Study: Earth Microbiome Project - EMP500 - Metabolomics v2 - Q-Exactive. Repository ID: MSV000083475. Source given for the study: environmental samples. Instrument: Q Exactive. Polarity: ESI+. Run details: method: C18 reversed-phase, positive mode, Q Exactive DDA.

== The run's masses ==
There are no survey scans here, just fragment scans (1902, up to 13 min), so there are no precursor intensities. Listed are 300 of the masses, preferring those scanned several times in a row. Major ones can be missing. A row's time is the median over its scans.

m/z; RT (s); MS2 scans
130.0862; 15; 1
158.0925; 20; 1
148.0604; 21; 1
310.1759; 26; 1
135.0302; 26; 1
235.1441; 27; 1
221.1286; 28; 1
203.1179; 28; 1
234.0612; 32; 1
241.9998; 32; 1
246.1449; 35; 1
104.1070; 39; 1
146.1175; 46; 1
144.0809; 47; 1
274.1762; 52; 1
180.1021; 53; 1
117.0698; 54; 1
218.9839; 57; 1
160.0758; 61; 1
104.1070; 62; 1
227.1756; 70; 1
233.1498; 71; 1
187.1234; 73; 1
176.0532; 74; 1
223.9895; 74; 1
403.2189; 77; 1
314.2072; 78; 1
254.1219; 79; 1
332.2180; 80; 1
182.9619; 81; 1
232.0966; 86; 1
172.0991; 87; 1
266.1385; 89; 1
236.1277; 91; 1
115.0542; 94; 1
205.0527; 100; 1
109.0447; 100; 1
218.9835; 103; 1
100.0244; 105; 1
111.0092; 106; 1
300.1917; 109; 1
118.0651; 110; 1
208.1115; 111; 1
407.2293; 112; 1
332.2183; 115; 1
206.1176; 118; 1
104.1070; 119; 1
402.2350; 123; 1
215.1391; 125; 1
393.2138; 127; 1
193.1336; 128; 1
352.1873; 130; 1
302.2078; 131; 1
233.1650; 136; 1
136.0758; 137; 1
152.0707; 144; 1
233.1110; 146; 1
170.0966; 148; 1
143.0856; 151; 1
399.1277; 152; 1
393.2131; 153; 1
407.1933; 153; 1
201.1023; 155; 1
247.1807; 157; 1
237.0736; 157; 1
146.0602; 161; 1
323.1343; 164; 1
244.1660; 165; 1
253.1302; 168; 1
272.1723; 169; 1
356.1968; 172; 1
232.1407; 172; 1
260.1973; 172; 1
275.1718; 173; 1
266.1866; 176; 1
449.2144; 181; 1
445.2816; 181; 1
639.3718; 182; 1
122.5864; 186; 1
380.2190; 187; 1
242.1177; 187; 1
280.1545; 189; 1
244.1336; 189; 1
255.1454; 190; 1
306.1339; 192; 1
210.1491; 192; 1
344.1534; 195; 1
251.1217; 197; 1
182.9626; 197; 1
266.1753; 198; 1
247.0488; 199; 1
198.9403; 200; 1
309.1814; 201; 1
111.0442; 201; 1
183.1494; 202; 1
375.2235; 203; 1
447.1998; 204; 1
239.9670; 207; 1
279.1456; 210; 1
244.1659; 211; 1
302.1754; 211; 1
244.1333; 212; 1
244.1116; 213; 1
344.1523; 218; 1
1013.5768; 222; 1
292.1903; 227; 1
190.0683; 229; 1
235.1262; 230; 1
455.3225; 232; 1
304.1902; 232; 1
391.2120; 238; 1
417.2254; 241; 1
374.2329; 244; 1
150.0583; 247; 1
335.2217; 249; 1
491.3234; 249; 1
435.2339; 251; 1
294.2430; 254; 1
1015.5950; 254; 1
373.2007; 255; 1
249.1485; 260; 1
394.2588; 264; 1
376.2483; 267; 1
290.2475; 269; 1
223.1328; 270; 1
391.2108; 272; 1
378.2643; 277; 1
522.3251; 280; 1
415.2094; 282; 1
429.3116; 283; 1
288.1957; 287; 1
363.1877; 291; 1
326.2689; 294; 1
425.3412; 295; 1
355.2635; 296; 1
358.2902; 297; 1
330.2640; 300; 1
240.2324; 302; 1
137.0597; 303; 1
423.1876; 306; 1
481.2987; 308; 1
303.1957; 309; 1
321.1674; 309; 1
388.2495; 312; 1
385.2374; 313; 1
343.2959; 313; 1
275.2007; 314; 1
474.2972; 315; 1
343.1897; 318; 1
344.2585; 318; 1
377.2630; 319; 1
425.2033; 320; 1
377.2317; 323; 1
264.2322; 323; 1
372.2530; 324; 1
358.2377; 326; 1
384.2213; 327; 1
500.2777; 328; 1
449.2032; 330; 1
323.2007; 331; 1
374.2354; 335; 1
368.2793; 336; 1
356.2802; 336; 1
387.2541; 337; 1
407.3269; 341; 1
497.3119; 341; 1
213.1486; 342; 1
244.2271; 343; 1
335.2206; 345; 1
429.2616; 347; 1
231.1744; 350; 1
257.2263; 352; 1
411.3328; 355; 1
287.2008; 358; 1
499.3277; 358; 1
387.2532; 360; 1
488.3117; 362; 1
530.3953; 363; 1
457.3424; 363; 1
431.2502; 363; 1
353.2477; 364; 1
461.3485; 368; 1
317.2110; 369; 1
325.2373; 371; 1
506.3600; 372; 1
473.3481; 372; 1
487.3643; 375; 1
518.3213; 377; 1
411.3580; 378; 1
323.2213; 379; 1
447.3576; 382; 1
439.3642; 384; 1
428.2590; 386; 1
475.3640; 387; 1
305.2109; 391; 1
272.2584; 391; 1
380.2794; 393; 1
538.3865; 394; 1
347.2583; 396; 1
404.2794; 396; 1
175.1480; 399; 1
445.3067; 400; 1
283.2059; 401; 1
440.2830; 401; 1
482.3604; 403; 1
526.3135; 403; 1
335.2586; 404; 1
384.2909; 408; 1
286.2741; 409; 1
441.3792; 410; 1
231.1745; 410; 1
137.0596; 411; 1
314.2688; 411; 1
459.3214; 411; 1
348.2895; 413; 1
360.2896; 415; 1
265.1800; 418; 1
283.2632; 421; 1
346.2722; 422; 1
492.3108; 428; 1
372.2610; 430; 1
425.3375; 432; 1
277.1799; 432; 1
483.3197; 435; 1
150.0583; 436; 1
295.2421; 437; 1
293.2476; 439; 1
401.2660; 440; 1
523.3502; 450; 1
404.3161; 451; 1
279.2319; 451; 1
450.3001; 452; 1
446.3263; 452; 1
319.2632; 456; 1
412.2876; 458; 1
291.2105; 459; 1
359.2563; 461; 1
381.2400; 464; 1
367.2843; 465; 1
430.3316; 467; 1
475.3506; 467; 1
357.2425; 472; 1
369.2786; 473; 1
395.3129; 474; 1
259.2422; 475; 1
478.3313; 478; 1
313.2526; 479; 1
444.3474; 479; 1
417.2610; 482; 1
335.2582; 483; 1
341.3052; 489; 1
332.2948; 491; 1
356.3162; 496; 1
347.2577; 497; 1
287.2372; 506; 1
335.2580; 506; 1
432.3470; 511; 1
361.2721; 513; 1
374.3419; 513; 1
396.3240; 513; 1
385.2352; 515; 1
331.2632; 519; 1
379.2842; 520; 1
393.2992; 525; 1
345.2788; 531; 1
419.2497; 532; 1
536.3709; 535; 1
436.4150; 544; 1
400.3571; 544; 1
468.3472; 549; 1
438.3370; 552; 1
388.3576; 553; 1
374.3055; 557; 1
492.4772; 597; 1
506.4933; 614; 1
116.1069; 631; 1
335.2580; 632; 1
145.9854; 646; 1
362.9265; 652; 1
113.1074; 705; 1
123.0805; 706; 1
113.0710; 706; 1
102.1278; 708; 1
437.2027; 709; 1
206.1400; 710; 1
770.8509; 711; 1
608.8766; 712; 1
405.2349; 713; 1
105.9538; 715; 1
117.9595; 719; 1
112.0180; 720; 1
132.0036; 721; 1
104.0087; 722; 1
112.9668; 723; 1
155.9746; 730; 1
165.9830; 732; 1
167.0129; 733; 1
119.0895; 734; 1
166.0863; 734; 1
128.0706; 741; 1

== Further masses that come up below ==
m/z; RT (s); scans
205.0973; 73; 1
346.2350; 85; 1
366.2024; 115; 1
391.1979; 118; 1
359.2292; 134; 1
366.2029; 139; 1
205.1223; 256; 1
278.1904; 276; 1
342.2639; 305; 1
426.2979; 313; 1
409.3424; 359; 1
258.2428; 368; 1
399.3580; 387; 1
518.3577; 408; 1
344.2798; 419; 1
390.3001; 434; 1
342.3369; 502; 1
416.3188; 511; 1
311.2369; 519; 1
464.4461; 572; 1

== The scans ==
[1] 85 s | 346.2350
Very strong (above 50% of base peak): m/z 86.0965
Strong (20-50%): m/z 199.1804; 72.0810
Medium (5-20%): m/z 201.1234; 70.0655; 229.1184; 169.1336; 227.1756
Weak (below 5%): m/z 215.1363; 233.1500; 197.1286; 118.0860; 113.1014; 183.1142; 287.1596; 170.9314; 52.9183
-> Tentatively Leu-Thr-Ile, CCC(C)C(NC(=O)C(NC(=O)C(N)CC(C)C)C(C)O)C(=O)O or a related isomer (C16H31N3O5, [M+H]+). Class: Polypeptides.
Annotated peaks: m/z 229.1184 C10H17N2O4+ | m/z 227.1756 C12H23N2O2+ | m/z 201.1234 C9H17N2O3+ | m/z 199.1804 C11H23N2O+ | m/z 169.1336 C9H17N2O+ | m/z 86.0965 C5H12N+ | m/z 72.0810 C4H10N+ | m/z 70.0655 C4H8N+

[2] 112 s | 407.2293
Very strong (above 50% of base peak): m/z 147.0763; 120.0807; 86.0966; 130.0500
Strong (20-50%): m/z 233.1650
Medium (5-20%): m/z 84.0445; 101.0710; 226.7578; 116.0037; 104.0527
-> Tentatively Phe-Leu-Gln, CC(C)CC(NC(=O)C(N)Cc1ccccc1)C(=O)NC(CCC(N)=O)C(=O)O or a related isomer (C20H30N4O5, [M+H]+).
Candidates for C20H30N4O5 [M+H]+, with the chance of each: Phe-Leu-Gln, CC(C)CC(NC(=O)C(N)Cc1ccccc1)C(=O)NC(CCC(N)=O)C(=O)O, p=0.41 | Phe-Ile-Gln, CCC(C)C(NC(=O)C(N)Cc1ccccc1)C(=O)NC(CCC(N)=O)C(=O)O, p=0.08 | other, p=0.51
Annotated peaks: m/z 233.1650 C14H21N2O+ | m/z 147.0763 C5H11N2O3+ | m/z 130.0500 C5H8NO3+ | m/z 120.0807 C8H10N+ | m/z 101.0710 C4H9N2O+ | m/z 86.0966 C5H12N+ | m/z 84.0445 C4H6NO+

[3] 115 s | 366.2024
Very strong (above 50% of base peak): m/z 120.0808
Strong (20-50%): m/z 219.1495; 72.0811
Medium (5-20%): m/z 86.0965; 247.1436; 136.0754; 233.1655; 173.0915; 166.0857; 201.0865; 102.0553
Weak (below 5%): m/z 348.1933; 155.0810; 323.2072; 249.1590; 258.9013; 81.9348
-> Tentatively Val-Phe-Thr, CC(C)C(N)C(=O)NC(Cc1ccccc1)C(=O)NC(C(=O)O)C(C)O or a related isomer (C18H27N3O5, [M+H]+).
Annotated peaks: m/z 247.1436 C14H19N2O2+ | m/z 233.1655 C14H21N2O+ | m/z 219.1495 C13H19N2O+ | m/z 201.0865 C8H13N2O4+ | m/z 173.0915 C7H13N2O3+ | m/z 166.0857 C9H12NO2+ | m/z 136.0754 C8H10NO+ | m/z 120.0808 C8H10N+ | m/z 102.0553 C4H8NO2+ | m/z 86.0965 C5H12N+ | m/z 72.0811 C4H10N+

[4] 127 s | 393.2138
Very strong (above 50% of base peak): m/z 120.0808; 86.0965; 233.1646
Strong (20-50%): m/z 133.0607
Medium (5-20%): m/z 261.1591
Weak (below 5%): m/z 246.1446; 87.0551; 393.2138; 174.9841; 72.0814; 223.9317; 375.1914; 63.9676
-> Tentatively Leu-Phe-Asn, CC(C)CC(N)C(=O)NC(Cc1ccccc1)C(=O)NC(CC(N)=O)C(=O)O or a related isomer (C19H28N4O5, [M+H]+). Class: Polypeptides.
Candidates for C19H28N4O5 [M+H]+, with the chance of each: Leu-Phe-Asn, CC(C)CC(N)C(=O)NC(Cc1ccccc1)C(=O)NC(CC(N)=O)C(=O)O, p=0.08 | Ile-Phe-Asn, CCC(C)C(N)C(=O)NC(Cc1ccccc1)C(=O)NC(CC(N)=O)C(=O)O, p=0.04 | other, p=0.88
Annotated peaks: m/z 393.2138 C19H29N4O5+ (precursor) | m/z 261.1591 C15H21N2O2+ | m/z 246.1446 C10H20N3O4+ | m/z 233.1646 C14H21N2O+ | m/z 133.0607 C4H9N2O3+ | m/z 120.0808 C8H10N+ | m/z 87.0551 C3H7N2O+ | m/z 86.0965 C5H12N+

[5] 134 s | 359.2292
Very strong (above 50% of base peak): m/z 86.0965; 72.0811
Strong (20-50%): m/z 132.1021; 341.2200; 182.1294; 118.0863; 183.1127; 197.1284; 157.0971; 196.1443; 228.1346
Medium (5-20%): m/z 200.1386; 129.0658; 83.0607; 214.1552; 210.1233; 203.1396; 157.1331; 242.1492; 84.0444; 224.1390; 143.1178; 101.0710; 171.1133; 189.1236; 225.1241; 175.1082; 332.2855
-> Tentatively Gln-Val-Leu, CC(C)CC(NC(=O)C(NC(=O)C(N)CCC(N)=O)C(C)C)C(=O)O or a related isomer (C16H30N4O5, [M+H]+).
Candidates for C16H30N4O5 [M+H]+, with the chance of each: Gln-Val-Leu, CC(C)CC(NC(=O)C(NC(=O)C(N)CCC(N)=O)C(C)C)C(=O)O, p=0.26 | Gln-Val-Ile, CCC(C)C(NC(=O)C(NC(=O)C(N)CCC(N)=O)C(C)C)C(=O)O, p=0.07 | other, p=0.67
Annotated peaks: m/z 242.1492 C11H20N3O3+ | m/z 228.1346 C10H18N3O3+ | m/z 225.1241 C11H17N2O3+ | m/z 224.1390 C11H18N3O2+ | m/z 214.1552 C10H20N3O2+ | m/z 210.1233 C10H16N3O2+ | m/z 203.1396 C9H19N2O3+ | m/z 200.1386 C9H18N3O2+ | m/z 197.1284 C10H17N2O2+ | m/z 196.1443 C10H18N3O+ | m/z 189.1236 C8H17N2O3+ | m/z 183.1127 C9H15N2O2+ | m/z 182.1294 C9H16N3O+ | m/z 175.1082 C7H15N2O3+ | m/z 171.1133 C8H15N2O2+ | m/z 157.1331 C8H17N2O+ | m/z 157.0971 C7H13N2O2+ | m/z 143.1178 C7H15N2O+ | m/z 132.1021 C6H14NO2+ | m/z 129.0658 C5H9N2O2+ | m/z 118.0863 C5H12NO2+ | m/z 101.0710 C4H9N2O+ | m/z 86.0965 C5H12N+ | m/z 84.0444 C4H6NO+ | m/z 83.0607 C4H7N2+ | m/z 72.0811 C4H10N+

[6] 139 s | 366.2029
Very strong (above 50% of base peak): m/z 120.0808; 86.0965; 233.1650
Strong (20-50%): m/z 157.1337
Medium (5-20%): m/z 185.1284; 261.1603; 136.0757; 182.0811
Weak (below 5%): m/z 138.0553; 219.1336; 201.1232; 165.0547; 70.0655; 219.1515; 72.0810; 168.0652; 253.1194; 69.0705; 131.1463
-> Tentatively Phe-Leu-Ser, CC(C)CC(NC(=O)C(N)Cc1ccccc1)C(=O)NC(CO)C(=O)O or a related isomer (C18H27N3O5, [M+H]+).
Candidates for C18H27N3O5 [M+H]+, with the chance of each: Phe-Ile-Ser, CCC(C)C(NC(=O)C(N)Cc1ccccc1)C(=O)NC(CO)C(=O)O, p=0.17 | Phe-Leu-Ser, CC(C)CC(NC(=O)C(N)Cc1ccccc1)C(=O)NC(CO)C(=O)O, p=0.17 | Leu-Phe-Ser, CC(C)CC(N)C(=O)NC(Cc1ccccc1)C(=O)NC(CO)C(=O)O, p=0.03 | other, p=0.63
Annotated peaks: m/z 261.1603 C15H21N2O2+ | m/z 233.1650 C14H21N2O+ | m/z 185.1284 C9H17N2O2+ | m/z 182.0811 C9H12NO3+ | m/z 157.1337 C8H17N2O+ | m/z 138.0553 C7H8NO2+ | m/z 136.0757 C8H10NO+ | m/z 120.0808 C8H10N+ | m/z 86.0965 C5H12N+

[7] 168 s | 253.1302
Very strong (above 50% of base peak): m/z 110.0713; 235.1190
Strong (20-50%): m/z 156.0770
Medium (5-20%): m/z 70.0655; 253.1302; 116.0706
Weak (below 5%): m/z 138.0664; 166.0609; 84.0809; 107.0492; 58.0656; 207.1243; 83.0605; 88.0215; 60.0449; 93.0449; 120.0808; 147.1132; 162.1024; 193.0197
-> Tentatively Histidylproline, NC(Cc1c[nH]cn1)C(=O)N1CCCC1C(=O)O or a related isomer (C11H16N4O3, [M+H]+).
Annotated peaks: m/z 253.1302 C11H17N4O3+ (precursor) | m/z 235.1190 C11H15N4O2+ loss of H2O | m/z 156.0770 C6H10N3O2+ loss of C5H7NO | m/z 138.0664 C6H8N3O+ | m/z 116.0706 C5H10NO2+ | m/z 110.0713 C5H8N3+ | m/z 70.0655 C4H8N+

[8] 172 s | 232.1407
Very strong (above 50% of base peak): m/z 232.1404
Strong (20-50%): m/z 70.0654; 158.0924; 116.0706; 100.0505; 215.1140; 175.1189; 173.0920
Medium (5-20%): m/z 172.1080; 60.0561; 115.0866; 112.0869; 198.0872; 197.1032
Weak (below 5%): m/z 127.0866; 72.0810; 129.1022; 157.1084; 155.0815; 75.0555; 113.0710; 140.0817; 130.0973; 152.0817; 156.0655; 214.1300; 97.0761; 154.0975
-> Tentatively Gly-Arg, N=C(N)NCCCC(NC(=O)CN)C(=O)O or a related isomer (C8H17N5O3, [M+H]+).
Candidates for C8H17N5O3 [M+H]+, with the chance of each: Gly-Arg, N=C(N)NCCCC(NC(=O)CN)C(=O)O, p=0.42 | Arginylglycine, N=C(N)NCCCC(N)C(=O)NCC(=O)O, p=0.03 | other, p=0.55
Annotated peaks: m/z 232.1404 C8H18N5O3+ (precursor) | m/z 215.1140 C8H15N4O3+ loss of NH3 | m/z 214.1300 C8H16N5O2+ loss of H2O | m/z 197.1032 C8H13N4O2+ loss of H2O + NH3 | m/z 175.1189 C6H15N4O2+ loss of C2H3NO | m/z 173.0920 C7H13N2O3+ loss of CH5N3 | m/z 172.1080 C7H14N3O2+ loss of CH4N2O | m/z 158.0924 C6H12N3O2+ loss of C2H6N2O | m/z 157.1084 C6H13N4O+ loss of C2H5NO2 | m/z 155.0815 C7H11N2O2+ loss of CH7N3O | m/z 152.0817 C7H10N3O+ | m/z 140.0817 C6H10N3O+ loss of C2H8N2O2 | m/z 130.0973 C5H12N3O+ | m/z 129.1022 C6H13N2O+ | m/z 127.0866 C6H11N2O+ | m/z 116.0706 C5H10NO2+ | m/z 115.0866 C5H11N2O+ | m/z 113.0710 C5H9N2O+ | m/z 112.0869 C5H10N3+ | m/z 100.0505 C3H6N3O+ | m/z 97.0761 C5H9N2+ | m/z 75.0555 C2H7N2O+ | m/z 72.0810 C4H10N+ | m/z 70.0654 C4H8N+

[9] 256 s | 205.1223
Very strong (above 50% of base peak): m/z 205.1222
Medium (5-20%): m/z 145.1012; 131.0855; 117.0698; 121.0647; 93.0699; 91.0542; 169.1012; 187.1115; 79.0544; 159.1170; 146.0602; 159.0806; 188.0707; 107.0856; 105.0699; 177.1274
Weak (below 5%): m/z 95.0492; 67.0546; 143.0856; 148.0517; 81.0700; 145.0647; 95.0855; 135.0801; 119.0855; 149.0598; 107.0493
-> A weak lead: FA 13:4;O, C13H18O3, [M+H-H2O]+.
Annotated peaks: m/z 205.1222 C13H17O2+ (precursor) | m/z 187.1115 C13H15O+ loss of H2O | m/z 177.1274 C12H17O+ loss of CO | m/z 169.1012 C13H13+ loss of 2 H2O | m/z 159.1170 C12H15+ loss of CH2O2 | m/z 159.0806 C11H11O+ loss of C2H6O | m/z 149.0598 C9H9O2+ loss of C4H8 | m/z 148.0517 C9H8O2+• | m/z 145.1012 C11H13+ loss of C2H4O2 | m/z 145.0647 C10H9O+ loss of C3H8O | m/z 143.0856 C11H11+ loss of C2H6O2 | m/z 135.0801 C9H11O+ loss of C4H6O | m/z 131.0855 C10H11+ loss of C3H6O2 | m/z 121.0647 C8H9O+ loss of C5H8O | m/z 119.0855 C9H11+ loss of C4H6O2 | m/z 117.0698 C9H9+ loss of C4H8O2 | m/z 107.0856 C8H11+ loss of C5H6O2 | m/z 107.0493 C7H7O+ loss of C6H10O | m/z 105.0699 C8H9+ | m/z 95.0855 C7H11+ | m/z 95.0492 C6H7O+ | m/z 93.0699 C7H9+ | m/z 91.0542 C7H7+ | m/z 81.0700 C6H9+ | m/z 79.0544 C6H7+ | m/z 67.0546 C5H7+

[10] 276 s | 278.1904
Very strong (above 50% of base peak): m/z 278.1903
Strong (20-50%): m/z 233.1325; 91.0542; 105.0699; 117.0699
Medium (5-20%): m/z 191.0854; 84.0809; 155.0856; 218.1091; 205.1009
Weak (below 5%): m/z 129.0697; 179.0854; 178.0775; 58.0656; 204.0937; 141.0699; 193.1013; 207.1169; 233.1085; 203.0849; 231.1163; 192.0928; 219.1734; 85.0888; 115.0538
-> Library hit: Amitriptyline; C20H23N; [M+H]+; CN(C)CCC=C1c2ccccc2CCc2ccccc21.
Annotated peaks: m/z 278.1903 C20H24N+ (precursor) | m/z 233.1325 C18H17+ loss of C2H7N | m/z 218.1091 C17H14+• | m/z 207.1169 C16H15+ from *C=C1c2ccccc2CCc2ccccc21 | m/z 205.1009 C16H13+ from *C=C1c2ccccc2CCc2ccccc21 | m/z 193.1013 C15H13+ loss of C5H11N | m/z 191.0854 C15H11+ loss of C5H13N | m/z 179.0854 C14H11+ loss of C6H13N | m/z 155.0856 C12H11+ | m/z 141.0699 C11H9+ | m/z 129.0697 C10H9+ | m/z 117.0699 C9H9+ | m/z 115.0538 C9H7+ | m/z 105.0699 C8H9+ | m/z 91.0542 C7H7+ benzyl/tropylium | m/z 84.0809 C5H10N+ | m/z 58.0656 C3H8N+ dimethyliminium

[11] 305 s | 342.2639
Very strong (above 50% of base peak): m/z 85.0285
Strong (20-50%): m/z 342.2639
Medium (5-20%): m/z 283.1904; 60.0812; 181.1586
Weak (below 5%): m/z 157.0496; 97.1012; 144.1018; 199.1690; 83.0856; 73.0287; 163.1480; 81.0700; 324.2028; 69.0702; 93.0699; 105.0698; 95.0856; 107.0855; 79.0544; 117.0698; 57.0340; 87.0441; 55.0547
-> CAR 12:1, C19H35NO4, [M+H]+; acylcarnitine by its class-specific fragments.
Annotated peaks: m/z 342.2639 C19H36NO4+ (precursor) | m/z 283.1904 C16H27O4+ loss of C3H9N | m/z 181.1586 C12H21O+ | m/z 157.0496 C7H9O4+ | m/z 85.0285 C4H5O2+ | m/z 60.0812 C3H10N+

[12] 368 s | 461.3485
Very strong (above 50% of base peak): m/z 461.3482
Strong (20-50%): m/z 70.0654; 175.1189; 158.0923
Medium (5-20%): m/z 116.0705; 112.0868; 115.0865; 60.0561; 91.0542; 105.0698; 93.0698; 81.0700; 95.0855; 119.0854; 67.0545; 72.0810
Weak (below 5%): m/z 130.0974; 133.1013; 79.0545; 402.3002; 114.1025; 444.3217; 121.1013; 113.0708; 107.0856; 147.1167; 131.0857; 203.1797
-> Probably FA 20:4 amide of arginine, C26H44N4O3, as [M+H]+.
Annotated peaks: m/z 461.3482 C26H45N4O3+ (precursor) | m/z 444.3217 C26H42N3O3+ loss of NH3 | m/z 402.3002 C25H40NO3+ loss of CH5N3 | m/z 203.1797 C15H23+ | m/z 175.1189 C6H15N4O2+ | m/z 158.0923 C6H12N3O2+ | m/z 147.1167 C11H15+ | m/z 133.1013 C10H13+ | m/z 131.0857 C10H11+ | m/z 130.0974 C5H12N3O+ | m/z 121.1013 C9H13+ | m/z 119.0854 C9H11+ | m/z 116.0705 C5H10NO2+ | m/z 115.0865 C5H11N2O+ | m/z 114.1025 C5H12N3+ | m/z 113.0708 C5H9N2O+ | m/z 112.0868 C5H10N3+ | m/z 107.0856 C8H11+ | m/z 105.0698 C8H9+ | m/z 95.0855 C7H11+ | m/z 93.0698 C7H9+ | m/z 91.0542 C7H7+ | m/z 81.0700 C6H9+ | m/z 79.0545 C6H7+ | m/z 72.0810 C4H10N+ | m/z 70.0654 C4H8N+ | m/z 67.0545 C5H7+

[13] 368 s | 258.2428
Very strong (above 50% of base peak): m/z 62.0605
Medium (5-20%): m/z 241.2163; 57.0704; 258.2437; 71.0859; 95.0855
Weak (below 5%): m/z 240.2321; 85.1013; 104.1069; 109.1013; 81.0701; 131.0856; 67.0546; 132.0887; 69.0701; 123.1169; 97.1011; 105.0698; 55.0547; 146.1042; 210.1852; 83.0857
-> NAE 13:0, C15H31NO2, [M+H]+; N-acylethanolamine by its class-specific fragments. Branching and the place of the chain on the backbone are not determined.
Annotated peaks: m/z 258.2437 C15H32NO2+ (precursor) | m/z 241.2163 C15H29O2+ loss of NH3 | m/z 95.0855 C7H11+ | m/z 71.0859 C5H11+ | m/z 62.0605 C2H8NO+ | m/z 57.0704 C4H9+

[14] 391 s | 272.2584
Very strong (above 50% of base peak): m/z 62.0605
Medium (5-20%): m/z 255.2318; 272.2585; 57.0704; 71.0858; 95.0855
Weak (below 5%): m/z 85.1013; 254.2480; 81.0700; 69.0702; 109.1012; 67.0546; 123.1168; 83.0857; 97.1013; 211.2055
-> Myristoyl Ethanolamide, C16H33NO2, [M+H]+, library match (level 2). SMILES CCCCCCCCCCCCCC(=O)NCCO In shorthand, NAE 14:0. Chain, branch and double-bond positions are not determined.
Annotated peaks: m/z 272.2585 C16H34NO2+ (precursor) | m/z 254.2480 C16H32NO+ loss of H2O | m/z 95.0855 C7H11+ | m/z 85.1013 C6H13+ | m/z 83.0857 C6H11+ | m/z 81.0700 C6H9+ | m/z 71.0858 C5H11+ | m/z 69.0702 C5H9+ | m/z 67.0546 C5H7+ | m/z 62.0605 C2H8NO+ | m/z 57.0704 C4H9+

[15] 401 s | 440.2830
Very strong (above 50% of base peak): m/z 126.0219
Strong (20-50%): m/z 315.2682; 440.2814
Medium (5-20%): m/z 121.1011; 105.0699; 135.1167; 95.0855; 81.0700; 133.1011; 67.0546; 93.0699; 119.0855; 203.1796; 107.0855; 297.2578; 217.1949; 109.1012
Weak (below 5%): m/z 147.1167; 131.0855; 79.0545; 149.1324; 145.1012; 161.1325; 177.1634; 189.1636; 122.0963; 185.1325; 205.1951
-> A weak lead: FA 22:4 amide of taurine, C24H41NO4S, [M+H]+.
Annotated peaks: m/z 440.2814 C24H42NO4S+ (precursor) | m/z 315.2682 C22H35O+ | m/z 297.2578 C22H33+ | m/z 217.1949 C16H25+ | m/z 203.1796 C15H23+ | m/z 189.1636 C14H21+ | m/z 177.1634 C13H21+ | m/z 161.1325 C12H17+ | m/z 149.1324 C11H17+ | m/z 147.1167 C11H15+ | m/z 145.1012 C11H13+ | m/z 135.1167 C10H15+ | m/z 133.1011 C10H13+ | m/z 131.0855 C10H11+ | m/z 126.0219 C2H8NO3S+ | m/z 121.1011 C9H13+ | m/z 119.0855 C9H11+ | m/z 109.1012 C8H13+ | m/z 107.0855 C8H11+ | m/z 105.0699 C8H9+ | m/z 95.0855 C7H11+ | m/z 93.0699 C7H9+ | m/z 81.0700 C6H9+ | m/z 79.0545 C6H7+ | m/z 67.0546 C5H7+

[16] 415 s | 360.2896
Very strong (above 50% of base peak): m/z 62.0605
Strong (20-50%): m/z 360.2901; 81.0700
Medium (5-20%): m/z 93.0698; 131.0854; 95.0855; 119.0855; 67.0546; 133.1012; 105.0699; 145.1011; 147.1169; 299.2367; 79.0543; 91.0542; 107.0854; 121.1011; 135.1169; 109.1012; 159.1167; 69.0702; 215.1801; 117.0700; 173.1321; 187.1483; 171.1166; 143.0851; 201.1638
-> N-acylethanolamine; NAE 21:5; C23H37NO2; [M+H]+.
Annotated peaks: m/z 360.2901 C23H38NO2+ (precursor) | m/z 299.2367 C21H31O+ loss of C2H7NO | m/z 215.1801 C16H23+ | m/z 201.1638 C15H21+ | m/z 187.1483 C14H19+ | m/z 173.1321 C13H17+ | m/z 171.1166 C13H15+ | m/z 159.1167 C12H15+ | m/z 147.1169 C11H15+ | m/z 145.1011 C11H13+ | m/z 143.0851 C11H11+ | m/z 135.1169 C10H15+ | m/z 133.1012 C10H13+ | m/z 131.0854 C10H11+ | m/z 121.1011 C9H13+ | m/z 119.0855 C9H11+ | m/z 117.0700 C9H9+ | m/z 109.1012 C8H13+ | m/z 107.0854 C8H11+ | m/z 105.0699 C8H9+ | m/z 95.0855 C7H11+ | m/z 93.0698 C7H9+ | m/z 91.0542 C7H7+ | m/z 81.0700 C6H9+ | m/z 79.0543 C6H7+ | m/z 69.0702 C5H9+ | m/z 67.0546 C5H7+ | m/z 62.0605 C2H8NO+

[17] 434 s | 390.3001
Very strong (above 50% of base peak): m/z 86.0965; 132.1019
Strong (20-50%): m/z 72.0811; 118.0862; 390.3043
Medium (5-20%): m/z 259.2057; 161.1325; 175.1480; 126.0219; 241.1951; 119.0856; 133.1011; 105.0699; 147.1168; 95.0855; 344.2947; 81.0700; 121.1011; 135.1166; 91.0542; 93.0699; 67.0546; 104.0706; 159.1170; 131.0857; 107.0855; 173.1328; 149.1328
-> [M+H]+ of C24H39NO3. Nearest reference: FA 18:4 amide of leucine; the fit is partial.
Annotated peaks: m/z 390.3043 C24H40NO3+ (precursor) | m/z 344.2947 C23H38NO+ loss of CH2O2 | m/z 259.2057 C18H27O+ | m/z 241.1951 C18H25+ | m/z 175.1480 C13H19+ | m/z 173.1328 C13H17+ | m/z 161.1325 C12H17+ | m/z 159.1170 C12H15+ | m/z 149.1328 C11H17+ | m/z 147.1168 C11H15+ | m/z 135.1166 C10H15+ | m/z 133.1011 C10H13+ | m/z 132.1019 C6H14NO2+ | m/z 131.0857 C10H11+ | m/z 121.1011 C9H13+ | m/z 119.0856 C9H11+ | m/z 107.0855 C8H11+ | m/z 105.0699 C8H9+ | m/z 95.0855 C7H11+ | m/z 93.0699 C7H9+ | m/z 91.0542 C7H7+ | m/z 86.0965 C5H12N+ | m/z 81.0700 C6H9+ | m/z 67.0546 C5H7+

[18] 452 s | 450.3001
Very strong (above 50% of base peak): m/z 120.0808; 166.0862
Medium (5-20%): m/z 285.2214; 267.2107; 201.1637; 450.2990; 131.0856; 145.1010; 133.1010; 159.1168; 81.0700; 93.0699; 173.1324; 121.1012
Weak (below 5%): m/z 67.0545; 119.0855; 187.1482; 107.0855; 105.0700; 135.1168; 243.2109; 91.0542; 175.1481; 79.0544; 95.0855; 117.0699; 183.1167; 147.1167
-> Lipid FA 20:5 amide of phenylalanine (C29H39NO3, [M+H]+), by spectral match. Double-bond position and branching are not determined.
Annotated peaks: m/z 450.2990 C29H40NO3+ (precursor) | m/z 285.2214 C20H29O+ | m/z 267.2107 C20H27+ | m/z 243.2109 C18H27+ | m/z 201.1637 C15H21+ | m/z 187.1482 C14H19+ | m/z 183.1167 C14H15+ | m/z 175.1481 C13H19+ | m/z 173.1324 C13H17+ | m/z 166.0862 C9H12NO2+ | m/z 159.1168 C12H15+ | m/z 147.1167 C11H15+ | m/z 145.1010 C11H13+ | m/z 135.1168 C10H15+ | m/z 133.1010 C10H13+ | m/z 131.0856 C10H11+ | m/z 120.0808 C8H10N+ | m/z 119.0855 C9H11+ | m/z 117.0699 C9H9+ | m/z 107.0855 C8H11+ | m/z 105.0700 C8H9+ | m/z 95.0855 C7H11+ | m/z 93.0699 C7H9+ | m/z 91.0542 C7H7+ | m/z 81.0700 C6H9+ | m/z 79.0544 C6H7+

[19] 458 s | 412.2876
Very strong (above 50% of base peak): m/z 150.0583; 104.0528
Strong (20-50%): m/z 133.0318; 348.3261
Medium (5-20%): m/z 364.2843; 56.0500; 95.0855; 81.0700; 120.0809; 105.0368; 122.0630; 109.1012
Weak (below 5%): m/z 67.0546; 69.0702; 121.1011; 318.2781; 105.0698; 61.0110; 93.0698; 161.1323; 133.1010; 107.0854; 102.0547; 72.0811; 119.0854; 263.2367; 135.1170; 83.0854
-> Lipid FA 18:2 amide of methionine (C23H41NO3S, [M+H]+), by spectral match.
Annotated peaks: m/z 364.2843 C22H38NO3+ loss of CH4S | m/z 318.2781 C21H36NO+ loss of C2H6O2S | m/z 263.2367 C18H31O+ | m/z 161.1323 C12H17+ | m/z 150.0583 C5H12NO2S+ | m/z 135.1170 C10H15+ | m/z 133.1010 C10H13+ | m/z 133.0318 C5H9O2S+ | m/z 121.1011 C9H13+ | m/z 119.0854 C9H11+ | m/z 109.1012 C8H13+ | m/z 107.0854 C8H11+ | m/z 105.0698 C8H9+ | m/z 104.0528 C4H10NS+ | m/z 102.0547 C4H8NO2+ | m/z 95.0855 C7H11+ | m/z 93.0698 C7H9+ | m/z 83.0854 C6H11+ | m/z 81.0700 C6H9+ | m/z 72.0811 C4H10N+ | m/z 69.0702 C5H9+ | m/z 67.0546 C5H7+ | m/z 61.0110 C2H5S+ | m/z 56.0500 C3H6N+

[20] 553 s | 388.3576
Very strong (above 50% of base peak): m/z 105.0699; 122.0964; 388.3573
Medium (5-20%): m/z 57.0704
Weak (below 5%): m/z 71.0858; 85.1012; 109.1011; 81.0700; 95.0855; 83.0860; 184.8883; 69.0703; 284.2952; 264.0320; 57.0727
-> Level 2: C26H45NO | [M+H]+ | CCCCCCCCCCCCCCCCCC(=O)NCCc1ccccc1 Chain isomers are possible.
Annotated peaks: m/z 388.3573 C26H46NO+ (precursor) | m/z 284.2952 C18H38NO+ | m/z 122.0964 C8H12N+ | m/z 109.1011 C8H13+ | m/z 105.0699 C8H9+ | m/z 95.0855 C7H11+ | m/z 85.1012 C6H13+ | m/z 83.0860 C6H11+ | m/z 81.0700 C6H9+ | m/z 71.0858 C5H11+ | m/z 69.0703 C5H9+ | m/z 57.0704 C4H9+

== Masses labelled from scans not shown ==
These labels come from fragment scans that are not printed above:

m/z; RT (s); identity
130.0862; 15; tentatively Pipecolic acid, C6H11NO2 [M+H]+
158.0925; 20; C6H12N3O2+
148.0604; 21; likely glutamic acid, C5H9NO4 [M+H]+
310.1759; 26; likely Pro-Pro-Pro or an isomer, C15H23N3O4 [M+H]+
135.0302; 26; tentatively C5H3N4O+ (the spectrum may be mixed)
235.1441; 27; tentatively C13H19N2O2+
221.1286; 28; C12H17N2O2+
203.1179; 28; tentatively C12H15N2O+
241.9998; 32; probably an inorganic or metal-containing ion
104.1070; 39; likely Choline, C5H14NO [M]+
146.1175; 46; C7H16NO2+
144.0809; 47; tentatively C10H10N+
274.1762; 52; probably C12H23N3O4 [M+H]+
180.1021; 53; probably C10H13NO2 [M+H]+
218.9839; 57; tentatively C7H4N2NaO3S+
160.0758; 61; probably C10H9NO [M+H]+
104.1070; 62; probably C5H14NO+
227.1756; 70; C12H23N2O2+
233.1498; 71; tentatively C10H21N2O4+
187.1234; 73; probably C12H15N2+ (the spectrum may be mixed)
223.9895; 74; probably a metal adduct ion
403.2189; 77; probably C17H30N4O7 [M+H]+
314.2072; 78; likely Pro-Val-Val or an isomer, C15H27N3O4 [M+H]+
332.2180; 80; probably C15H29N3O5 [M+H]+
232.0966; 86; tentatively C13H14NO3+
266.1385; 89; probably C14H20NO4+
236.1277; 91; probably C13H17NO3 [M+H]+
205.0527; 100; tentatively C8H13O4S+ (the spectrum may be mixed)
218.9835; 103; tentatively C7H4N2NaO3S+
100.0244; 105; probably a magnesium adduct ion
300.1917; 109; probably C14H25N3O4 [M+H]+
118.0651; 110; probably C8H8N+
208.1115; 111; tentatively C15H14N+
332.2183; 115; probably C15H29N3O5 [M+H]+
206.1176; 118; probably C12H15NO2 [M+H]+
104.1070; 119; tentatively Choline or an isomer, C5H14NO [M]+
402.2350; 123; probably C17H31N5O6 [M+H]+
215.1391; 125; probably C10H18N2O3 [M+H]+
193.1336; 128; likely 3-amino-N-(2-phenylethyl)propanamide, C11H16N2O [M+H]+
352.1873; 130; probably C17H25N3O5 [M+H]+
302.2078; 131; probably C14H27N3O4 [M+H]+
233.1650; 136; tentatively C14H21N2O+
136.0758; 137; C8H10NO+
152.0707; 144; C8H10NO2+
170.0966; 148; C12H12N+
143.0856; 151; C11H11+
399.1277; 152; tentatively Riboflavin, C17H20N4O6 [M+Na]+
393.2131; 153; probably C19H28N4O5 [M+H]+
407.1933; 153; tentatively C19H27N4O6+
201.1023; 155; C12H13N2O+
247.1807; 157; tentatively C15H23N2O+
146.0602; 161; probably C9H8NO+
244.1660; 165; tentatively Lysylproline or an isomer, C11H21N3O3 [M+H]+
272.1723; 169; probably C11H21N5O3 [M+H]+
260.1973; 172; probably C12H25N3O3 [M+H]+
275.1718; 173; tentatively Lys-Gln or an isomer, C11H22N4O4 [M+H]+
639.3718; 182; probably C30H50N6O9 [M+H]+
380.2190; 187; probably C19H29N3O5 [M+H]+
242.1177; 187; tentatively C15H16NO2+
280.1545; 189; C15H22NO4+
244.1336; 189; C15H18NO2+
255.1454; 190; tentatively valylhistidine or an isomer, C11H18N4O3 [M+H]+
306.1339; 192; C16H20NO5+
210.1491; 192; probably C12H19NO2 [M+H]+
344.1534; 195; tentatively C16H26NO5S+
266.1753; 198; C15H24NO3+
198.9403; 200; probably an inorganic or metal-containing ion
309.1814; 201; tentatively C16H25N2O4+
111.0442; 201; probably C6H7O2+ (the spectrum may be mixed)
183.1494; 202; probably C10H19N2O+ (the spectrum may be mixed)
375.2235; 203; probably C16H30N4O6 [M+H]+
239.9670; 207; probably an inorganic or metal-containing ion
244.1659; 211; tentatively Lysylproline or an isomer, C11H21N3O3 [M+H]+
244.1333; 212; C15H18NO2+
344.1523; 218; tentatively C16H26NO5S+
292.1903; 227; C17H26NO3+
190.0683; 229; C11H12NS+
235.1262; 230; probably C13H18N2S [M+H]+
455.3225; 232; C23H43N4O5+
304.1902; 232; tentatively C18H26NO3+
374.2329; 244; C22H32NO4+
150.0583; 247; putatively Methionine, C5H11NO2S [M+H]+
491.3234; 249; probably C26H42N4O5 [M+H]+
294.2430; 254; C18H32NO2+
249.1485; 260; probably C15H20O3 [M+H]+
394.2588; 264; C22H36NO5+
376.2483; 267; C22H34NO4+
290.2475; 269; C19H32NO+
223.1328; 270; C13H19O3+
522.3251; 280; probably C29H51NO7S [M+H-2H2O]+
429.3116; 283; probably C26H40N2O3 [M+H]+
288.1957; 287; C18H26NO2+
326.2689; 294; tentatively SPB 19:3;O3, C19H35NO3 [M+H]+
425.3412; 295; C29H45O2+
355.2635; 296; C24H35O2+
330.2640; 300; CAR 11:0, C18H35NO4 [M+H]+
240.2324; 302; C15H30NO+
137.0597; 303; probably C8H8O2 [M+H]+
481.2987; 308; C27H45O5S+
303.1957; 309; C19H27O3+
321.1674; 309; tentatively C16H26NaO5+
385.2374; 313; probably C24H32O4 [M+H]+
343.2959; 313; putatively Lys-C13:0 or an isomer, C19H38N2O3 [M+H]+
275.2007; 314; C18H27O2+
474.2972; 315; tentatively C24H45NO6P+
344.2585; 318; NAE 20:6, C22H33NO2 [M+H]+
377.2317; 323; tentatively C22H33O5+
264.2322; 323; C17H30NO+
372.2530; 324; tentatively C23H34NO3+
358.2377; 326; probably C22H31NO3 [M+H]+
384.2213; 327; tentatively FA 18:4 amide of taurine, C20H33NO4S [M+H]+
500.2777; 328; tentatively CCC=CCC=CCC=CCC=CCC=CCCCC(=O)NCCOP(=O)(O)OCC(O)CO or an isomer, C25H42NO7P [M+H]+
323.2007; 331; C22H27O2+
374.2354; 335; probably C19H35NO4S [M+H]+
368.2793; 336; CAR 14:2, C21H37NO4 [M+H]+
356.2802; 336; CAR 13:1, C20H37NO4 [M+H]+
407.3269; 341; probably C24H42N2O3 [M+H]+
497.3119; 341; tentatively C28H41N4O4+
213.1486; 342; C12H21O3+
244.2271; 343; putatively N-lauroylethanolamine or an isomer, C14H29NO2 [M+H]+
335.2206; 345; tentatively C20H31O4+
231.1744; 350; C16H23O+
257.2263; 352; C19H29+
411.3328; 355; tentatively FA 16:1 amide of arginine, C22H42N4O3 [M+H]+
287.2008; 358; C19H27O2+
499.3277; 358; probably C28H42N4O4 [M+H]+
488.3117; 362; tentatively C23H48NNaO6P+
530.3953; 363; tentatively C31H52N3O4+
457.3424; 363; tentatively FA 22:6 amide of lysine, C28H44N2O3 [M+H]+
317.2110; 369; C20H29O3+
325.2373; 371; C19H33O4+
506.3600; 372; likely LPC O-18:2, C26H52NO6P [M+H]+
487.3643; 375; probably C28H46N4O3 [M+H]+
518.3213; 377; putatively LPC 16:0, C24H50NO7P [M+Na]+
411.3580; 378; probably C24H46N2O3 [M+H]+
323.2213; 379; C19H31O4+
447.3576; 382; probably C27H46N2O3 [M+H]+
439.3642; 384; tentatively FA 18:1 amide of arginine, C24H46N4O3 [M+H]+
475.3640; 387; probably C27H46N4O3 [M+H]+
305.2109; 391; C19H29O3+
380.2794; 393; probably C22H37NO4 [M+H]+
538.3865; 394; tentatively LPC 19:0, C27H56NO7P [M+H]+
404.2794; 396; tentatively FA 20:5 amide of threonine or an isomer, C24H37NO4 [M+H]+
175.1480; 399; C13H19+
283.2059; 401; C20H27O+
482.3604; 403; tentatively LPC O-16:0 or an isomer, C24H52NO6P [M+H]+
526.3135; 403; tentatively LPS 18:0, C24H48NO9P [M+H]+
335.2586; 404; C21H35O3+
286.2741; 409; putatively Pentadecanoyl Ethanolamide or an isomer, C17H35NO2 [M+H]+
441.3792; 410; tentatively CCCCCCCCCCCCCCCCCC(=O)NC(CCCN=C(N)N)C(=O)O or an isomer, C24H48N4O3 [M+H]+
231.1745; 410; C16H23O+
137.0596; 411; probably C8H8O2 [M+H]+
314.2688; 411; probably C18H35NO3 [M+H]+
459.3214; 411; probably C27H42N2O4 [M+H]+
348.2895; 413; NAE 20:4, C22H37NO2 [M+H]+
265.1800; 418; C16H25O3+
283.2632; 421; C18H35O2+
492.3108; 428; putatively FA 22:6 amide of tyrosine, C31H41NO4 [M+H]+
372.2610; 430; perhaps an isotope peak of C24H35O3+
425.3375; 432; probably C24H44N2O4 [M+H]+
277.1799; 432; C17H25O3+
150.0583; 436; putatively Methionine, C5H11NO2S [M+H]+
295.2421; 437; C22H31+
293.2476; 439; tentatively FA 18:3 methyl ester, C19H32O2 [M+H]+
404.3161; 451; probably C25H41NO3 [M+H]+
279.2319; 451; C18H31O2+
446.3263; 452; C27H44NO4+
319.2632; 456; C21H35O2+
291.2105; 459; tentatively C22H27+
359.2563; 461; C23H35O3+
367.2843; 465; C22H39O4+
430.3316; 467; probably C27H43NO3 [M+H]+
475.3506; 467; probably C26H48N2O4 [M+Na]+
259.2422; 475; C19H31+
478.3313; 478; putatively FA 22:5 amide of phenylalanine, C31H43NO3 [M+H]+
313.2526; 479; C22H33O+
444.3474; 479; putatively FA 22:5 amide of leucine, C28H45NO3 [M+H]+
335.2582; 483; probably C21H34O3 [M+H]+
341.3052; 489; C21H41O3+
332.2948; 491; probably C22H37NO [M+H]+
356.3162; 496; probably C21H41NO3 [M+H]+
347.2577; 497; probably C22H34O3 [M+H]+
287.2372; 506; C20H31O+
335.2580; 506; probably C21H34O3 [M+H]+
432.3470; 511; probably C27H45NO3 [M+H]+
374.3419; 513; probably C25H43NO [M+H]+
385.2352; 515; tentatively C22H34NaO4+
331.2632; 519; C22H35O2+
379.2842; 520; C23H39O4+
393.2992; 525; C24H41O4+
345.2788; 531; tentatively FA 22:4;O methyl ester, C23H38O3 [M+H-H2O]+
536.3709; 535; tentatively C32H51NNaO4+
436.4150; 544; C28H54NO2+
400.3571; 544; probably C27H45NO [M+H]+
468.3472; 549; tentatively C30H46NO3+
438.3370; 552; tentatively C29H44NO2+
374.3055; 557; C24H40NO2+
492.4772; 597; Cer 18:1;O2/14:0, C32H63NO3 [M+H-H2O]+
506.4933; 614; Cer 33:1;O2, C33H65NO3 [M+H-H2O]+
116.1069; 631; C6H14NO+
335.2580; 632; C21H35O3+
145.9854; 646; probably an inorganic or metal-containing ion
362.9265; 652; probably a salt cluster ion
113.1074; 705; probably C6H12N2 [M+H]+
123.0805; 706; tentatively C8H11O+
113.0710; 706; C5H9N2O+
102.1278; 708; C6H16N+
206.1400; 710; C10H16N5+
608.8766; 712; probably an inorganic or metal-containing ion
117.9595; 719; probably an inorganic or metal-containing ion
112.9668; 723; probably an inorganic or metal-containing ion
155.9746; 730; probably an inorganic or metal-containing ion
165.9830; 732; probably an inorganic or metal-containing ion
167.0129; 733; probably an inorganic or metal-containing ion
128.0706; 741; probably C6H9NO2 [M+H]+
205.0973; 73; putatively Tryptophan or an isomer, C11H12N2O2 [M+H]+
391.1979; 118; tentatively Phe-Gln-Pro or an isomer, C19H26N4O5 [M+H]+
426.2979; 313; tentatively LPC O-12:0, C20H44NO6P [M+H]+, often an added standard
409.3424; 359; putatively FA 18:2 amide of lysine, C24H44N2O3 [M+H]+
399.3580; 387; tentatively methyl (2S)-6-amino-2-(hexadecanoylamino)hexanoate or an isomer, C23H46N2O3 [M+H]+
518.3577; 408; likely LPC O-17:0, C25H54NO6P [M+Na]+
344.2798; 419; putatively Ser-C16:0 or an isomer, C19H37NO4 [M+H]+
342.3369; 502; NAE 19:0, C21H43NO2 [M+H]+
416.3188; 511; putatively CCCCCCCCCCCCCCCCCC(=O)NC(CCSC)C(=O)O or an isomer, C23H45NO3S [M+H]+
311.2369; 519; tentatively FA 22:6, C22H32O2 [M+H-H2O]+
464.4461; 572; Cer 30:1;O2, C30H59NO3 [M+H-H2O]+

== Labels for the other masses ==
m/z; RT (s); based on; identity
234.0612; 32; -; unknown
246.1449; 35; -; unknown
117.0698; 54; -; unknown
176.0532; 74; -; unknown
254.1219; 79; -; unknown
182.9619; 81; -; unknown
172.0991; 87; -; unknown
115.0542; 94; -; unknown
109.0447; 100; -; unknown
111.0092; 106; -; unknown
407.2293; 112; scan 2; tentatively Phe-Leu-Gln or an isomer, C20H30N4O5 [M+H]+
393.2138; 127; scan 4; tentatively Leu-Phe-Asn or an isomer, C19H28N4O5 [M+H]+
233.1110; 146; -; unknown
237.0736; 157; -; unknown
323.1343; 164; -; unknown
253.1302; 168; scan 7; tentatively Histidylproline or an isomer, C11H16N4O3 [M+H]+
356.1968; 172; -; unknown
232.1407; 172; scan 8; tentatively Gly-Arg or an isomer, C8H17N5O3 [M+H]+
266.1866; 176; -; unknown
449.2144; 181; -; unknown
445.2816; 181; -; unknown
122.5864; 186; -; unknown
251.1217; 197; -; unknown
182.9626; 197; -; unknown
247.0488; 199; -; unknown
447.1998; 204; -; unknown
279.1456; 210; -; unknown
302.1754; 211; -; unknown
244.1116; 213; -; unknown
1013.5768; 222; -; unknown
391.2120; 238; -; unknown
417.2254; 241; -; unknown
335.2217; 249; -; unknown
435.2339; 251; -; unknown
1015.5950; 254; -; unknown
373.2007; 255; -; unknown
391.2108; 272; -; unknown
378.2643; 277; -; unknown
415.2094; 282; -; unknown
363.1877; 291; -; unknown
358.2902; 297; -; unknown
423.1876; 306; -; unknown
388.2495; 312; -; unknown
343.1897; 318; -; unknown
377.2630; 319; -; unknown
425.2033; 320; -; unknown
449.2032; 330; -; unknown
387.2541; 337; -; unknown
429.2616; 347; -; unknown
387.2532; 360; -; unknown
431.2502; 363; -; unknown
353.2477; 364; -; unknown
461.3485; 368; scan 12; likely FA 20:4 amide of arginine, C26H44N4O3 [M+H]+
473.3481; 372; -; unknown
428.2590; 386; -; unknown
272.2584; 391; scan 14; putatively Myristoyl Ethanolamide or an isomer, C16H33NO2 [M+H]+
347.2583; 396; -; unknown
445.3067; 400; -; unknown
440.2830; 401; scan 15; tentatively FA 22:4 amide of taurine, C24H41NO4S [M+H]+
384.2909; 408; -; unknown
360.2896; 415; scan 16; NAE 21:5, C23H37NO2 [M+H]+
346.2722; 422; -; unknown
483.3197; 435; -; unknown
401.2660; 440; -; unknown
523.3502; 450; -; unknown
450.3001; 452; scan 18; putatively FA 20:5 amide of phenylalanine, C29H39NO3 [M+H]+
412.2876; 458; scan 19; putatively FA 18:2 amide of methionine, C23H41NO3S [M+H]+
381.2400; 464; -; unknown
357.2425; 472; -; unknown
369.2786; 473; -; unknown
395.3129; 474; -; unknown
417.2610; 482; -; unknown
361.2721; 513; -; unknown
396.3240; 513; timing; probably [M+Na]+ of the molecule that gives 374.3419 (C25H43NO)
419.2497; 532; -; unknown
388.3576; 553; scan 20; putatively CCCCCCCCCCCCCCCCCC(=O)NCCc1ccccc1 or an isomer, C26H45NO [M+H]+
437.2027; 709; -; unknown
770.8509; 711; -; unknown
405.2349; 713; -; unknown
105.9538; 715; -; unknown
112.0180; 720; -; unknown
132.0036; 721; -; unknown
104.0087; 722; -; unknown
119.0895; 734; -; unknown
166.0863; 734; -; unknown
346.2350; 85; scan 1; tentatively Leu-Thr-Ile or an isomer, C16H31N3O5 [M+H]+
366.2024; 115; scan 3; tentatively Val-Phe-Thr or an isomer, C18H27N3O5 [M+H]+
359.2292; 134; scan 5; tentatively Gln-Val-Leu or an isomer, C16H30N4O5 [M+H]+
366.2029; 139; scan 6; tentatively Phe-Leu-Ser or an isomer, C18H27N3O5 [M+H]+
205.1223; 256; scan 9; tentatively FA 13:4;O, C13H18O3 [M+H-H2O]+
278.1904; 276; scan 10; putatively Amitriptyline, C20H23N [M+H]+
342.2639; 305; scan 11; CAR 12:1, C19H35NO4 [M+H]+
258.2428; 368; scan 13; NAE 13:0, C15H31NO2 [M+H]+
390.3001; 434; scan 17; tentatively FA 18:4 amide of leucine or an isomer, C24H39NO3 [M+H]+

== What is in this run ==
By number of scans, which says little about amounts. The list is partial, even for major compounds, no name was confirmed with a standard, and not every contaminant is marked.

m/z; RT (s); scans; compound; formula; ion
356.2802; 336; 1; CAR 13:1; C20H37NO4; [M+H]+
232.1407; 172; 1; tentatively Gly-Arg or an isomer; C8H17N5O3; [M+H]+
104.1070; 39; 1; likely Choline; C5H14NO; [M]+
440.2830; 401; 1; tentatively FA 22:4 amide of taurine; C24H41NO4S; [M+H]+
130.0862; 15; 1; tentatively Pipecolic acid; C6H11NO2; [M+H]+
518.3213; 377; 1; putatively LPC 16:0; C24H50NO7P; [M+Na]+
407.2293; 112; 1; tentatively Phe-Leu-Gln or an isomer; C20H30N4O5; [M+H]+
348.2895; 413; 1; NAE 20:4; C22H37NO2; [M+H]+
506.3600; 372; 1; likely LPC O-18:2; C26H52NO6P; [M+H]+
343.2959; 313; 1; putatively Lys-C13:0 or an isomer; C19H38N2O3; [M+H]+
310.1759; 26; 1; likely Pro-Pro-Pro or an isomer; C15H23N3O4; [M+H]+
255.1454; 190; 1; tentatively valylhistidine or an isomer; C11H18N4O3; [M+H]+
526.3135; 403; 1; tentatively LPS 18:0; C24H48NO9P; [M+H]+
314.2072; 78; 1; likely Pro-Val-Val or an isomer; C15H27N3O4; [M+H]+
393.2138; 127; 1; tentatively Leu-Phe-Asn or an isomer; C19H28N4O5; [M+H]+
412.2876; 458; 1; putatively FA 18:2 amide of methionine; C23H41NO3S; [M+H]+
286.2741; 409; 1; putatively Pentadecanoyl Ethanolamide or an isomer; C17H35NO2; [M+H]+
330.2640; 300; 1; CAR 11:0; C18H35NO4; [M+H]+
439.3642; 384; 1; tentatively FA 18:1 amide of arginine; C24H46N4O3; [M+H]+
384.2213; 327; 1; tentatively FA 18:4 amide of taurine; C20H33NO4S; [M+H]+
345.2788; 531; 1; tentatively FA 22:4;O methyl ester; C23H38O3; [M+H-H2O]+
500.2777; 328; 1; tentatively CCC=CCC=CCC=CCC=CCC=CCCCC(=O)NCCOP(=O)(O)OCC(O)CO or an isomer; C25H42NO7P; [M+H]+
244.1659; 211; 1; tentatively Lysylproline or an isomer; C11H21N3O3; [M+H]+
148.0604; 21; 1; likely glutamic acid; C5H9NO4; [M+H]+
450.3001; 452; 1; putatively FA 20:5 amide of phenylalanine; C29H39NO3; [M+H]+
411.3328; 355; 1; tentatively FA 16:1 amide of arginine; C22H42N4O3; [M+H]+
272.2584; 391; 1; putatively Myristoyl Ethanolamide or an isomer; C16H33NO2; [M+H]+
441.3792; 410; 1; tentatively CCCCCCCCCCCCCCCCCC(=O)NC(CCCN=C(N)N)C(=O)O or an isomer; C24H48N4O3; [M+H]+
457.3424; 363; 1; tentatively FA 22:6 amide of lysine; C28H44N2O3; [M+H]+
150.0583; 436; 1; putatively Methionine; C5H11NO2S; [M+H]+
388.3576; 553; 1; putatively CCCCCCCCCCCCCCCCCC(=O)NCCc1ccccc1 or an isomer; C26H45NO; [M+H]+
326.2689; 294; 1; tentatively SPB 19:3;O3; C19H35NO3; [M+H]+
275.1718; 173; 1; tentatively Lys-Gln or an isomer; C11H22N4O4; [M+H]+
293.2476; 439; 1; tentatively FA 18:3 methyl ester; C19H32O2; [M+H]+
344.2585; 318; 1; NAE 20:6; C22H33NO2; [M+H]+
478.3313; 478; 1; putatively FA 22:5 amide of phenylalanine; C31H43NO3; [M+H]+
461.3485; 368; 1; likely FA 20:4 amide of arginine; C26H44N4O3; [M+H]+
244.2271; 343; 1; putatively N-lauroylethanolamine or an isomer; C14H29NO2; [M+H]+
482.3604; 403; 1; tentatively LPC O-16:0 or an isomer; C24H52NO6P; [M+H]+
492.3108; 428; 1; putatively FA 22:6 amide of tyrosine; C31H41NO4; [M+H]+
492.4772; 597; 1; Cer 18:1;O2/14:0; C32H63NO3; [M+H-H2O]+
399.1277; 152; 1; tentatively Riboflavin; C17H20N4O6; [M+Na]+
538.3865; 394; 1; tentatively LPC 19:0; C27H56NO7P; [M+H]+
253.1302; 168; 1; tentatively Histidylproline or an isomer; C11H16N4O3; [M+H]+
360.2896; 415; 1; NAE 21:5; C23H37NO2; [M+H]+
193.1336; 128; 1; likely 3-amino-N-(2-phenylethyl)propanamide; C11H16N2O; [M+H]+
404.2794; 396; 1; tentatively FA 20:5 amide of threonine or an isomer; C24H37NO4; [M+H]+
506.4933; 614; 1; Cer 33:1;O2; C33H65NO3; [M+H-H2O]+
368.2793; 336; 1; CAR 14:2; C21H37NO4; [M+H]+
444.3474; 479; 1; putatively FA 22:5 amide of leucine; C28H45NO3; [M+H]+
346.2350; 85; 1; tentatively Leu-Thr-Ile or an isomer; C16H31N3O5; [M+H]+
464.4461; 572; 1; Cer 30:1;O2; C30H59NO3; [M+H-H2O]+
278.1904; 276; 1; putatively Amitriptyline; C20H23N; [M+H]+
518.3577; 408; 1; likely LPC O-17:0; C25H54NO6P; [M+Na]+
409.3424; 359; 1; putatively FA 18:2 amide of lysine; C24H44N2O3; [M+H]+
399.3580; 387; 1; tentatively methyl (2S)-6-amino-2-(hexadecanoylamino)hexanoate or an isomer; C23H46N2O3; [M+H]+
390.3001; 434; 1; tentatively FA 18:4 amide of leucine or an isomer; C24H39NO3; [M+H]+
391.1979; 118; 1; tentatively Phe-Gln-Pro or an isomer; C19H26N4O5; [M+H]+
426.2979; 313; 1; tentatively LPC O-12:0, often an added standard; C20H44NO6P; [M+H]+
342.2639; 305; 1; CAR 12:1; C19H35NO4; [M+H]+
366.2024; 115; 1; tentatively Val-Phe-Thr or an isomer; C18H27N3O5; [M+H]+
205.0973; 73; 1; putatively Tryptophan or an isomer; C11H12N2O2; [M+H]+
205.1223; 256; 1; tentatively FA 13:4;O; C13H18O3; [M+H-H2O]+
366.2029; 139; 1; tentatively Phe-Leu-Ser or an isomer; C18H27N3O5; [M+H]+
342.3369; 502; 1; NAE 19:0; C21H43NO2; [M+H]+
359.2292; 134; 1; tentatively Gln-Val-Leu or an isomer; C16H30N4O5; [M+H]+
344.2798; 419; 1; putatively Ser-C16:0 or an isomer; C19H37NO4; [M+H]+
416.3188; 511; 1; putatively CCCCCCCCCCCCCCCCCC(=O)NC(CCSC)C(=O)O or an isomer; C23H45NO3S; [M+H]+
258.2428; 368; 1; NAE 13:0; C15H31NO2; [M+H]+
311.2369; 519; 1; tentatively FA 22:6; C22H32O2; [M+H-H2O]+